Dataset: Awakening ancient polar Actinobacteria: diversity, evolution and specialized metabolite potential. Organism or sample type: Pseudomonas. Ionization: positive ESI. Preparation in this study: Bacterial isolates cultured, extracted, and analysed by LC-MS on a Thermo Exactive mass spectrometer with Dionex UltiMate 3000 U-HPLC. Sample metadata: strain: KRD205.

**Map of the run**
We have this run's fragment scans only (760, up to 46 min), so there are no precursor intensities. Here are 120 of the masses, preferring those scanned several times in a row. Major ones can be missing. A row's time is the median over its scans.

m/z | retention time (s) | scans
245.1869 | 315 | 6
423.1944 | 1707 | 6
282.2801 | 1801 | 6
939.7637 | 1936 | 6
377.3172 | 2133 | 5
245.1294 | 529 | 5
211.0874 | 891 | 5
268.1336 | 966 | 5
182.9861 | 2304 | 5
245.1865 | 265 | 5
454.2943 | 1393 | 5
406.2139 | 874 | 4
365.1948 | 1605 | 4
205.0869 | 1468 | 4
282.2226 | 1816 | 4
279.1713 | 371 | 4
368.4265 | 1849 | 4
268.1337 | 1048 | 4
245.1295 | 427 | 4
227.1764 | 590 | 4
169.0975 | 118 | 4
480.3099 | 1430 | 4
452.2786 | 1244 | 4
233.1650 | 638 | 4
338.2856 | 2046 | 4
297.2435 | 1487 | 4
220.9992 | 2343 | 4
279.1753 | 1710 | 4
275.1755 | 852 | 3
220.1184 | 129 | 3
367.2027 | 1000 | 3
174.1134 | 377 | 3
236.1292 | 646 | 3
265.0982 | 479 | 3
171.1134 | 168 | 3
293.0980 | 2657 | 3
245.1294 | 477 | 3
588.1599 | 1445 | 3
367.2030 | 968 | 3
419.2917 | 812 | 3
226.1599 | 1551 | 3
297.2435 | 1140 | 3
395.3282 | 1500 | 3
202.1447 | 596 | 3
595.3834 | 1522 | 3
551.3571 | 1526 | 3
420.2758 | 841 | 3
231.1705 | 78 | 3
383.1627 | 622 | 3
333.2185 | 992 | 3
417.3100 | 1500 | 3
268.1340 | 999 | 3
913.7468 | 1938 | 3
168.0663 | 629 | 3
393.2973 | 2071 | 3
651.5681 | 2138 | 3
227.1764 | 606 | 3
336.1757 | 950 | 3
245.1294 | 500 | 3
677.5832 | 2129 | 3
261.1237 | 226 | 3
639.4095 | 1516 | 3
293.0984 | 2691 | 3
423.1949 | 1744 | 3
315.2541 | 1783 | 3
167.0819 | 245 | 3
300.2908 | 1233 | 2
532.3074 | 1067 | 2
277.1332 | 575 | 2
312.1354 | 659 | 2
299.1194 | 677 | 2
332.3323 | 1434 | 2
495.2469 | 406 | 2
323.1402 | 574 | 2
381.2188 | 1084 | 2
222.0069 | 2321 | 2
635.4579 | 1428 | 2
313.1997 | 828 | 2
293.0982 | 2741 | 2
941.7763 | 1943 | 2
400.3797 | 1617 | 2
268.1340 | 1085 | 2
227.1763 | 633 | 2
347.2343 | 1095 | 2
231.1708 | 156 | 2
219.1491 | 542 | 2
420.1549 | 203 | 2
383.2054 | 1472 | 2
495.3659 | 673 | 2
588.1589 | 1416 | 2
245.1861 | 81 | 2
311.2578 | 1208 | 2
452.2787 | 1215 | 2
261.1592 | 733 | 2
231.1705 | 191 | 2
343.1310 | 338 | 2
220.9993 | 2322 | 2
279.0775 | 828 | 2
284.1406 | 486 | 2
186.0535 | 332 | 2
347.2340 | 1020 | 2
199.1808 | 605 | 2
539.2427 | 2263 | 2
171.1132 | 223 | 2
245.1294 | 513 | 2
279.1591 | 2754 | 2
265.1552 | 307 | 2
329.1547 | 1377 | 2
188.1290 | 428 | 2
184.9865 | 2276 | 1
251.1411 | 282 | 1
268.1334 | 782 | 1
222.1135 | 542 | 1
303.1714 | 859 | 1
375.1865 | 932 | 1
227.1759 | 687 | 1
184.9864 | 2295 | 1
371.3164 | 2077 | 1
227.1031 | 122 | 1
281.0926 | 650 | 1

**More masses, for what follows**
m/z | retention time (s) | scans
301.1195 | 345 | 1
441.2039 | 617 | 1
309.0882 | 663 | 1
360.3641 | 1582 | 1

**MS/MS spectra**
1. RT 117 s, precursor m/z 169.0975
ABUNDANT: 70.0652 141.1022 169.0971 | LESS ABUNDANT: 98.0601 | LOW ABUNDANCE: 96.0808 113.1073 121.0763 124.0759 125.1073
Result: [M+H]+ of C8H12N2O2; best candidate, uncertain: Cyclo(-Ala-Pro), CC1N=C(O)C2CCCN2C1=O. Estimated probability 0.68. Likely class: Carboxylic acids and derivatives.
Peak assignments: m/z 70.0652 C4H8N+; m/z 96.0808 C6H10N+; m/z 98.0601 C5H8NO+; m/z 113.1073 C6H13N2+; m/z 121.0763 C7H9N2+; m/z 124.0759 C7H10NO+; m/z 125.1073 C7H13N2+; m/z 141.1022 C7H13N2O+; m/z 169.0971 C8H13N2O2+ (precursor)
Structure candidates for C8H12N2O2 [M+H]+, most likely first: Cyclo(-Ala-Pro), CC1N=C(O)C2CCCN2C1=O: 68%; none of these: 32%

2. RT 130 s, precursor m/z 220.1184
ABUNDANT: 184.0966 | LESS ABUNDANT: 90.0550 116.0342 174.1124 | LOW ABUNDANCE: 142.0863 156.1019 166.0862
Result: pantothenic acid, C9H17NO5, [M+H]+, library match (level 2). SMILES O=C(O)CCNC(=O)C(O)C(C)(C)CO.
Peak assignments: m/z 90.0550 C3H8NO2+; m/z 116.0342 C4H6NO3+ (*C(=O)NCCC(=O)O); m/z 156.1019 C8H14NO2+; m/z 166.0862 C9H12NO2+; m/z 174.1124 C8H16NO3+; m/z 184.0966 C9H14NO3+

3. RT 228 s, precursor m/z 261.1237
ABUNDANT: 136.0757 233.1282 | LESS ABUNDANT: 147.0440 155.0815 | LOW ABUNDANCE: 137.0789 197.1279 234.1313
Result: Likely cyclo(tyrosyl-prolyl), O=C1NC(Cc2ccc(O)cc2)C(=O)N2CCCC12 or a close isomer (C14H16N2O3, [M+H]+). Estimated probability 0.79. Likely class: Carboxylic acids and derivatives.
Peak assignments: m/z 136.0757 C8H10NO+; m/z 147.0440 C9H7O2+; m/z 155.0815 C7H11N2O2+; m/z 233.1282 C13H17N2O2+

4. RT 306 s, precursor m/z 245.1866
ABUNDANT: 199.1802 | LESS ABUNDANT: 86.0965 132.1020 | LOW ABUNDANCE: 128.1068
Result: Likely formula C12H24N2O3 ([M+H]+, ion C12H25N2O3+). Estimated probability 0.97. Likely class: Carboxylic acids and derivatives.
Peak assignments: m/z 86.0965 C5H12N+; m/z 128.1068 C7H14NO+; m/z 132.1020 C6H14NO2+; m/z 199.1802 C11H23N2O+
Structure candidates for C12H24N2O3 [M+H]+, most likely first: H-Leu-Ile-OH, CCC(C)C(NC(=O)C(N)CC(C)C)C(=O)O: 7%; Isoleucylisoleucine, CCC(C)C(N)C(=O)NC(C(=O)O)C(C)CC: 7%; Leucylleucine, CC(C)CC(N)C(=O)NC(CC(C)C)C(=O)O: 5%; H-Ile-Leu-OH, CCC(C)C(N)C(=O)NC(CC(C)C)C(=O)O: 4%; none of these: 77%

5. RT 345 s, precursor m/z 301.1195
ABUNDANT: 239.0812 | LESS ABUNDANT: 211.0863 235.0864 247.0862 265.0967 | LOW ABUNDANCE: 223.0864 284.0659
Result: [M+H]+ of C16H16N2O4; best candidate, uncertain: 3,4,5-trihydroxy-1-(9H-pyrido[3,4-b]indol-1-yl)pentan-1-one, O=C(CC(O)C(O)CO)c1nccc2c1[nH]c1ccccc12. Estimated probability 0.54. Likely class: Harmala alkaloids.
Peak assignments: m/z 211.0863 C13H11N2O+; m/z 223.0864 C14H11N2O+; m/z 235.0864 C15H11N2O+; m/z 239.0812 C14H11N2O2+; m/z 247.0862 C16H11N2O+; m/z 265.0967 C16H13N2O2+
Structure candidates for C16H16N2O4 [M+H]+, most likely first: 3,4,5-trihydroxy-1-(9H-pyrido[3,4-b]indol-1-yl)pentan-1-one, O=C(CC(O)C(O)CO)c1nccc2c1[nH]c1ccccc12: 54%; 3,4,5-trihydroxy-2-(9H-pyrido[3,4-b]indol-1-yl)pentanal, O=CC(c1nccc2c1[nH]c1ccccc12)C(O)C(O)CO: 8%; none of these: 38%

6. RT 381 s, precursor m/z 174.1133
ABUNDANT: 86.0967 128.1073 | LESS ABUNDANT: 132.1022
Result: [M+H]+ of C8H15NO3; a weak lead is N-acetyl-l-leucine, CC(=O)NC(CC(C)C)C(=O)O or something close to it. Estimated probability 0.63. Likely class: Carboxylic acids and derivatives.
Peak assignments: m/z 86.0967 C5H12N+; m/z 128.1073 C7H14NO+; m/z 132.1022 C6H14NO2+

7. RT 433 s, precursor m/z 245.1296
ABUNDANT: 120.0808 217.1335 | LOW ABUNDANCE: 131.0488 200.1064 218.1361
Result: cyclo(L-Phe-D-Pro), O=C1NC(Cc2ccccc2)C(=O)N2CCCC12 or a close isomer (C14H16N2O2, [M+H]+). Estimated probability 0.94.
Peak assignments: m/z 120.0808 C8H10N+; m/z 131.0488 C9H7O+; m/z 217.1335 C13H17N2O+

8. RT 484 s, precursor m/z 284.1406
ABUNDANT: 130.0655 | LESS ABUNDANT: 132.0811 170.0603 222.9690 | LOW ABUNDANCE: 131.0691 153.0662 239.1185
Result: C16H17N3O2, [M+H]+: cyclo(L-Trp-L-Pro) or an isomer (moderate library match). O=C1NC(Cc2c[nH]c3ccccc23)C(=O)N2CCCC12. (Carboxylic acids and derivatives).
Peak assignments: m/z 130.0655 C9H8N+; m/z 132.0811 C9H10N+; m/z 153.0662 C7H9N2O2+; m/z 170.0603 C11H8NO+; m/z 239.1185 C15H15N2O+

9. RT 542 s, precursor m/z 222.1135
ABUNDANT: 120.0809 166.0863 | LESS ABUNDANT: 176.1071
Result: [M+H]+ of C12H15NO3, probably 3-phenyl-2-(propanoylamino)propanoic acid, CCC(=O)NC(Cc1ccccc1)C(=O)O. Estimated probability 0.73. Likely class: Carboxylic acids and derivatives.
Peak assignments: m/z 120.0809 C8H10N+ phenylalanine immonium; m/z 166.0863 C9H12NO2+ (*NC(Cc1ccccc1)C(=O)O); m/z 176.1071 C11H14NO+
Structure candidates for C12H15NO3 [M+H]+, most likely first: 3-phenyl-2-(propanoylamino)propanoic acid, CCC(=O)NC(Cc1ccccc1)C(=O)O: 73%; none of these: 27%

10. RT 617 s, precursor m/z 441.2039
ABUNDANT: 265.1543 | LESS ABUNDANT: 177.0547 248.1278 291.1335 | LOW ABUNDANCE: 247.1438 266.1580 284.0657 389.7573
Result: [M+H]+ of C24H28N2O6; best candidate, uncertain: Diferuloyl putrescine, COc1cc(C=CC(=O)NCCCCNC(=O)C=Cc2ccc(O)c(OC)c2)ccc1O. Estimated probability 0.56. Likely class: Cinnamic acids and derivatives.
Peak assignments: m/z 177.0547 C10H9O3+; m/z 247.1438 C14H19N2O2+; m/z 248.1278 C14H18NO3+; m/z 265.1543 C14H21N2O3+; m/z 291.1335 C15H19N2O4+
Structure candidates for C24H28N2O6 [M+H]+, most likely first: Diferuloyl putrescine, COc1cc(C=CC(=O)NCCCCNC(=O)C=Cc2ccc(O)c(OC)c2)ccc1O: 56%; COc1ccc(C=CC(=O)NCCCCNC(=O)C=Cc2ccc(OC)c(O)c2)cc1O: 4%; none of these: 40%

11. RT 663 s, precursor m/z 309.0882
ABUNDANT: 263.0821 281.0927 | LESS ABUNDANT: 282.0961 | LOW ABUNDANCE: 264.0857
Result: [M+H]+ of C17H12N2O4, probably Flazin, O=C(O)c1cc2c([nH]c3ccccc32)c(-c2ccc(CO)o2)n1. Estimated probability 0.76.
Peak assignments: m/z 263.0821 C16H11N2O2+; m/z 281.0927 C16H13N2O3+
Structure candidates for C17H12N2O4 [M+H]+, most likely first: Flazin, O=C(O)c1cc2c([nH]c3ccccc32)c(-c2ccc(CO)o2)n1: 76%; none of these: 24%

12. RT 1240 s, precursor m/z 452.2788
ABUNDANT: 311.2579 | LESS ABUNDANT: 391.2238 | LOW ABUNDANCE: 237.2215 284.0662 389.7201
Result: lysophosphatidylethanolamine; LPE 16:1; C21H42NO7P; [M+H]+.
Peak assignments: m/z 237.2215 C16H29O+; m/z 311.2579 C19H35O3+; m/z 391.2238 C19H36O6P+

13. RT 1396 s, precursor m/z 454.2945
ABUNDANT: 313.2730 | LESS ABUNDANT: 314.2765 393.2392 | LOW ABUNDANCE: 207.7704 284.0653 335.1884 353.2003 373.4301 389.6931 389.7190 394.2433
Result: Fragments are those of a lysophosphatidylethanolamine. Mass fits LPE 16:0, C21H44NO7P, as [M+H]+.
Peak assignments: m/z 393.2392 C19H38O6P+

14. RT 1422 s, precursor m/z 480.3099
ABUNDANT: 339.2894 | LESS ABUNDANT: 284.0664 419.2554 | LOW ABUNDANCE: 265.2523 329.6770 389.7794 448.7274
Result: [M+H]+ of LPE 18:1, C23H46NO7P (rule-based lipid annotation).
Peak assignments: m/z 265.2523 C18H33O+; m/z 339.2894 C21H39O3+; m/z 419.2554 C21H40O6P+

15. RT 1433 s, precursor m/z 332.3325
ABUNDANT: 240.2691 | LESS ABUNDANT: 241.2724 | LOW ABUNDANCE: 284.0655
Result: Likely Benzyl-dimethyl-tetradecylammonium, CCCCCCCCCCCCCC[N+](C)(C)Cc1ccccc1 or a close isomer (C23H42N, [M]+). Estimated probability 0.86. Likely class: Benzene and substituted derivatives. A better scan would help confirm this.
Peak assignments: m/z 240.2691 C16H34N+

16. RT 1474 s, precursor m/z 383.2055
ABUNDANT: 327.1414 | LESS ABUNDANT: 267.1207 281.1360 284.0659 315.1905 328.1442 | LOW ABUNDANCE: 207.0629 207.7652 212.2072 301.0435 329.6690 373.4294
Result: [M+Na]+ of C18H32O7, probably Tributyl citrate, CCCCOC(=O)CC(O)(CC(=O)OCCCC)C(=O)OCCCC. Estimated probability 0.78. Likely class: Carboxylic acids and derivatives. A better scan would help confirm this.
Peak assignments: m/z 207.0629 C9H12NaO4+; m/z 267.1207 C12H20NaO5+; m/z 281.1360 C13H22NaO5+; m/z 327.1414 C14H24NaO7+
Structure candidates for C18H32O7 [M+Na]+, most likely first: Tributyl citrate, CCCCOC(=O)CC(O)(CC(=O)OCCCC)C(=O)OCCCC: 78%; C#CCOCCOCCOCCOCCOCCC(=O)OC(C)(C)C: 3%; none of these: 19%

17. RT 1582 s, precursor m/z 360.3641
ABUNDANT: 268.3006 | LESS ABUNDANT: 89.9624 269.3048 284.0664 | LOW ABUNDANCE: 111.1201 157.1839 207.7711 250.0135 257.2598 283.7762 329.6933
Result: [M]+ of C25H46N; a weak lead is Cetalkonium, CCCCCCCCCCCCCCCC[N+](C)(C)Cc1ccccc1 or something close to it. Estimated probability 0.61. Likely class: Benzene and substituted derivatives.
Peak assignments: m/z 268.3006 C18H38N+

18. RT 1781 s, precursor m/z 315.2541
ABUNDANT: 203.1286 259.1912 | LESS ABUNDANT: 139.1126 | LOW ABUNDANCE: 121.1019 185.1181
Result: Putatively Dibutyl sebacate (C18H34O4, [M+H]+): CCCCOC(=O)CCCCCCCCC(=O)OCCCC.
Peak assignments: m/z 121.1019 C9H13+; m/z 139.1126 C9H15O+; m/z 185.1181 C10H17O3+; m/z 203.1286 C10H19O4+; m/z 259.1912 C14H27O4+ (*OC(=O)CCCCCCCCC(=O)OCCCC)

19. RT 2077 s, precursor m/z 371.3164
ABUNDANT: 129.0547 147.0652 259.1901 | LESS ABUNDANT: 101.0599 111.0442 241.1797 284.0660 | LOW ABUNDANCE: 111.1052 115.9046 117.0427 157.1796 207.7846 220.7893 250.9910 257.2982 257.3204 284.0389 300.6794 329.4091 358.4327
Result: [M+H]+ of C22H42O4; best candidate, uncertain: Di(2-ethylhexyl) adipate, CCCCC(CC)COC(=O)CCCCC(=O)OCC(CC)CCCC. Estimated probability 0.55. Likely class: Fatty Acyls.
Peak assignments: m/z 101.0599 C5H9O2+; m/z 111.0442 C6H7O2+; m/z 129.0547 C6H9O3+; m/z 147.0652 C6H11O4+; m/z 241.1797 C14H25O3+; m/z 259.1901 C14H27O4+
Structure candidates for C22H42O4 [M+H]+, most likely first: Di(2-ethylhexyl) adipate, CCCCC(CC)COC(=O)CCCCC(=O)OCC(CC)CCCC: 55%; Dioctyl adipate, CCCCCCCCOC(=O)CCCCC(=O)OCCCCCCCC: 12%; bis(6-methylheptyl) hexanedioate, CC(C)CCCCCOC(=O)CCCCC(=O)OCCCCCC(C)C: 4%; none of these: 29%

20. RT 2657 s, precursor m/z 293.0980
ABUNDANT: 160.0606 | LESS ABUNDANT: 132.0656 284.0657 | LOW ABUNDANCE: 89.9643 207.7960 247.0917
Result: [M+H]+ of C10H16N2O8; best candidate, uncertain: EDTA, O=C(O)CN(CCN(CC(=O)O)CC(=O)O)CC(=O)O. Estimated probability 0.65. Likely class: Carboxylic acids and derivatives. A better scan would help confirm this.
Peak assignments: m/z 132.0656 C5H10NO3+; m/z 160.0606 C6H10NO4+
Structure candidates for C10H16N2O8 [M+H]+, most likely first: EDTA, O=C(O)CN(CCN(CC(=O)O)CC(=O)O)CC(=O)O: 65%; O=COCN(CCN(CC(=O)O)CC(=O)O)COC=O: 4%; CN(CCN(C)C(C(=O)O)C(=O)O)C(C(=O)O)C(=O)O: 3%; O=CC(O)N(CCN(CC(=O)O)CC(=O)O)CC(=O)O: 3%; CC(N(CC(=O)O)CC(=O)O)N(CC(=O)O)CC(=O)O: 3%; none of these: 22%

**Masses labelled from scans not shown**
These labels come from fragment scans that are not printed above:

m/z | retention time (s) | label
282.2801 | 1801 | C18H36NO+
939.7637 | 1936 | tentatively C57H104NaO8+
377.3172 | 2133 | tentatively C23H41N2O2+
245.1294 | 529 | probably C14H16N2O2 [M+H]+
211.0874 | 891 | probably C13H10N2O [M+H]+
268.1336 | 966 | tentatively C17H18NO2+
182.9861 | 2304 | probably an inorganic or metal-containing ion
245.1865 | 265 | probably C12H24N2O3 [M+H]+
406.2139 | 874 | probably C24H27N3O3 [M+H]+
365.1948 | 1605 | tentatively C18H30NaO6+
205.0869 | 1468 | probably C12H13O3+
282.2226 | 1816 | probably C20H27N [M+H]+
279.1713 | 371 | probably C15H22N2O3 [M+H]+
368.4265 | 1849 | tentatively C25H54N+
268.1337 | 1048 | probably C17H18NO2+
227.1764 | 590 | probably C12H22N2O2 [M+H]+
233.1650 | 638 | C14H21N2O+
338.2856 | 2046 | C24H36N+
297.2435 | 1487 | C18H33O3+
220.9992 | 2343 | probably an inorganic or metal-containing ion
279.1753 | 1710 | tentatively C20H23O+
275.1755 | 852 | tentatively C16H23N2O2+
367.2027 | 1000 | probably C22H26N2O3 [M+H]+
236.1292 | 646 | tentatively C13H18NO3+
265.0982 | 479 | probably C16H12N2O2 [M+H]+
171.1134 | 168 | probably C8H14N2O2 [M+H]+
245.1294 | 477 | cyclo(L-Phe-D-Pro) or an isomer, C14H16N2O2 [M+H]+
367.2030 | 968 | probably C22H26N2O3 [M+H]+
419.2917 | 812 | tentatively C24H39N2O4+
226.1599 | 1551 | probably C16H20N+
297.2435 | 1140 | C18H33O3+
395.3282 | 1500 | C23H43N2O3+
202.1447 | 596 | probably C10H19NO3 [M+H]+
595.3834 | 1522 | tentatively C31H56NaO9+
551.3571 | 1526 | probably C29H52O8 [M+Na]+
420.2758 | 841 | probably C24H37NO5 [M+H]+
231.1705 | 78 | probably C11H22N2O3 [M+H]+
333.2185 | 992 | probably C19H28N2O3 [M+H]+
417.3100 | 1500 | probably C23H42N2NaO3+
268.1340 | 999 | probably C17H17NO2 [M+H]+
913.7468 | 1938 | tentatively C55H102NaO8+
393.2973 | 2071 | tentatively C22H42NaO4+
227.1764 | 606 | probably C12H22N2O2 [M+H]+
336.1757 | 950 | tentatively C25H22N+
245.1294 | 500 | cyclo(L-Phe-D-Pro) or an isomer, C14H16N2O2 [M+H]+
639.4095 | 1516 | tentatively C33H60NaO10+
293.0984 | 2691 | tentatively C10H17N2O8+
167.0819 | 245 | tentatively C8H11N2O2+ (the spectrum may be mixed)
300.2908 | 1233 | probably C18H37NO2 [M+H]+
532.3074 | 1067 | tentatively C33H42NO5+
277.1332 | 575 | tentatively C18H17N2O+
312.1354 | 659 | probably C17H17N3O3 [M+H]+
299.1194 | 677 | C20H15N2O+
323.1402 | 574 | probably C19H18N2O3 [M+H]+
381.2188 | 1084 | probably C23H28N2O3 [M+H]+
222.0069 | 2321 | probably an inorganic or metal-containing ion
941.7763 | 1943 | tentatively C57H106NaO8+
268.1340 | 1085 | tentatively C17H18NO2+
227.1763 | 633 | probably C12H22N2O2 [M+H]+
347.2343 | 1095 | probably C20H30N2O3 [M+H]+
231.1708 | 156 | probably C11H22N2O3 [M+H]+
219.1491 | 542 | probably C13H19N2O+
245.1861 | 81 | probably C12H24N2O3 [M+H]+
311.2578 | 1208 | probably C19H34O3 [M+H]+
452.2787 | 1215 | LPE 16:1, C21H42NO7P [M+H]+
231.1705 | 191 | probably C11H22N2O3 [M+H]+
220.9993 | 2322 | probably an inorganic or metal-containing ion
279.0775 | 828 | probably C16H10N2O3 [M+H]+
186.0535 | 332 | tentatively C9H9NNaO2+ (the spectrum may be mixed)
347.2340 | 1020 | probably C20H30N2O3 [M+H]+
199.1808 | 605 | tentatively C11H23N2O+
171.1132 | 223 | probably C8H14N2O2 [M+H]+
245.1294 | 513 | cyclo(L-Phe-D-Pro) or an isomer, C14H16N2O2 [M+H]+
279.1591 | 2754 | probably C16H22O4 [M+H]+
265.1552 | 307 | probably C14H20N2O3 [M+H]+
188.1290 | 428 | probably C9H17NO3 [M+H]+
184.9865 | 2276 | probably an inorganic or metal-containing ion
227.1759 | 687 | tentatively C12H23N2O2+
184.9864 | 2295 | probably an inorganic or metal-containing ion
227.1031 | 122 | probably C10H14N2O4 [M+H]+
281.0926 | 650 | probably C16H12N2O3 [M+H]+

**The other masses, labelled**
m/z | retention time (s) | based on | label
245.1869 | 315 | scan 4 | probably C12H24N2O3 [M+H]+
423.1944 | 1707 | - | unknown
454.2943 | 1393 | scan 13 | LPE 16:0, C21H44NO7P [M+H]+
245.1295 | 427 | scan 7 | cyclo(L-Phe-D-Pro) or an isomer, C14H16N2O2 [M+H]+
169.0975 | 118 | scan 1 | tentatively Cyclo(-Ala-Pro), C8H12N2O2 [M+H]+
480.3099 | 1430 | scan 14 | LPE 18:1, C23H46NO7P [M+H]+
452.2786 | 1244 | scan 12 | LPE 16:1, C21H42NO7P [M+H]+
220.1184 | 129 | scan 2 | putatively pantothenic acid, C9H17NO5 [M+H]+
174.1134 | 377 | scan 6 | tentatively N-acetyl-l-leucine or an isomer, C8H15NO3 [M+H]+
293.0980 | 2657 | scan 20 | tentatively EDTA, C10H16N2O8 [M+H]+, usually a lab contaminant
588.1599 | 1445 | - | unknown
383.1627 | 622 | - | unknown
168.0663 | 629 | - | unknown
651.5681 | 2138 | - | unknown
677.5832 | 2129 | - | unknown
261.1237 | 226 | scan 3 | likely cyclo(tyrosyl-prolyl) or an isomer, C14H16N2O3 [M+H]+
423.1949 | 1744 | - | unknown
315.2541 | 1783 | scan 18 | putatively Dibutyl sebacate, C18H34O4 [M+H]+, usually a lab contaminant
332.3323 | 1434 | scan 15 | likely Benzyl-dimethyl-tetradecylammonium or an isomer, C23H42N [M]+, usually a lab contaminant
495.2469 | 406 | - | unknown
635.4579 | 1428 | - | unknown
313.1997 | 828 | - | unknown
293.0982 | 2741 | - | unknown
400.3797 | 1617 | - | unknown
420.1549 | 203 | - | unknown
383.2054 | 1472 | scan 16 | likely Tributyl citrate, C18H32O7 [M+Na]+, usually a lab contaminant
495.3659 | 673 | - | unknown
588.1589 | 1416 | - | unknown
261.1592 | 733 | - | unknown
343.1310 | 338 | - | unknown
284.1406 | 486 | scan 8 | tentatively cyclo(L-Trp-L-Pro) or an isomer, C16H17N3O2 [M+H]+
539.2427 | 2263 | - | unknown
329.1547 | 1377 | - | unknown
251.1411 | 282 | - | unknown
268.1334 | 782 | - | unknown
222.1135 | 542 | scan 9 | likely 3-phenyl-2-(propanoylamino)propanoic acid, C12H15NO3 [M+H]+
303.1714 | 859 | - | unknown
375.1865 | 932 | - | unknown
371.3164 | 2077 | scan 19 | tentatively Di(2-ethylhexyl) adipate, C22H42O4 [M+H]+, usually a lab contaminant
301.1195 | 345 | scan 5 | tentatively 3,4,5-trihydroxy-1-(9H-pyrido[3,4-b]indol-1-yl)pentan-1-one, C16H16N2O4 [M+H]+
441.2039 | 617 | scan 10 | tentatively Diferuloyl putrescine, C24H28N2O6 [M+H]+
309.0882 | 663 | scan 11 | likely Flazin, C17H12N2O4 [M+H]+
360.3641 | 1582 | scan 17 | tentatively Cetalkonium or an isomer, C25H46N [M]+, usually a lab contaminant

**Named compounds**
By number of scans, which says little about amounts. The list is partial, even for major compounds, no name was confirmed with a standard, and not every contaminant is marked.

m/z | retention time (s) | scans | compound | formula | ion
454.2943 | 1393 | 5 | LPE 16:0 | C21H44NO7P | [M+H]+
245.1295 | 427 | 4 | cyclo(L-Phe-D-Pro) or an isomer | C14H16N2O2 | [M+H]+
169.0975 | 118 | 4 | tentatively Cyclo(-Ala-Pro) | C8H12N2O2 | [M+H]+
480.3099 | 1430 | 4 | LPE 18:1 | C23H46NO7P | [M+H]+
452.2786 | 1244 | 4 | LPE 16:1 | C21H42NO7P | [M+H]+
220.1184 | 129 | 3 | putatively pantothenic acid | C9H17NO5 | [M+H]+
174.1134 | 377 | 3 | tentatively N-acetyl-l-leucine or an isomer | C8H15NO3 | [M+H]+
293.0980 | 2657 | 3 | tentatively EDTA, usually a lab contaminant | C10H16N2O8 | [M+H]+
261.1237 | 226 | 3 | likely cyclo(tyrosyl-prolyl) or an isomer | C14H16N2O3 | [M+H]+
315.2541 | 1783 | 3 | putatively Dibutyl sebacate, usually a lab contaminant | C18H34O4 | [M+H]+
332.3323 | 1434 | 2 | likely Benzyl-dimethyl-tetradecylammonium or an isomer, usually a lab contaminant | C23H42N | [M]+
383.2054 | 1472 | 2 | likely Tributyl citrate, usually a lab contaminant | C18H32O7 | [M+Na]+
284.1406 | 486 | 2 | tentatively cyclo(L-Trp-L-Pro) or an isomer | C16H17N3O2 | [M+H]+
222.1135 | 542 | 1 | likely 3-phenyl-2-(propanoylamino)propanoic acid | C12H15NO3 | [M+H]+
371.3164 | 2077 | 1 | tentatively Di(2-ethylhexyl) adipate, usually a lab contaminant | C22H42O4 | [M+H]+
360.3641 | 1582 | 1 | tentatively Cetalkonium or an isomer, usually a lab contaminant | C25H46N | [M]+
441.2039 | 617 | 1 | tentatively Diferuloyl putrescine | C24H28N2O6 | [M+H]+
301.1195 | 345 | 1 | tentatively 3,4,5-trihydroxy-1-(9H-pyrido[3,4-b]indol-1-yl)pentan-1-one | C16H16N2O4 | [M+H]+
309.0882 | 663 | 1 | likely Flazin | C17H12N2O4 | [M+H]+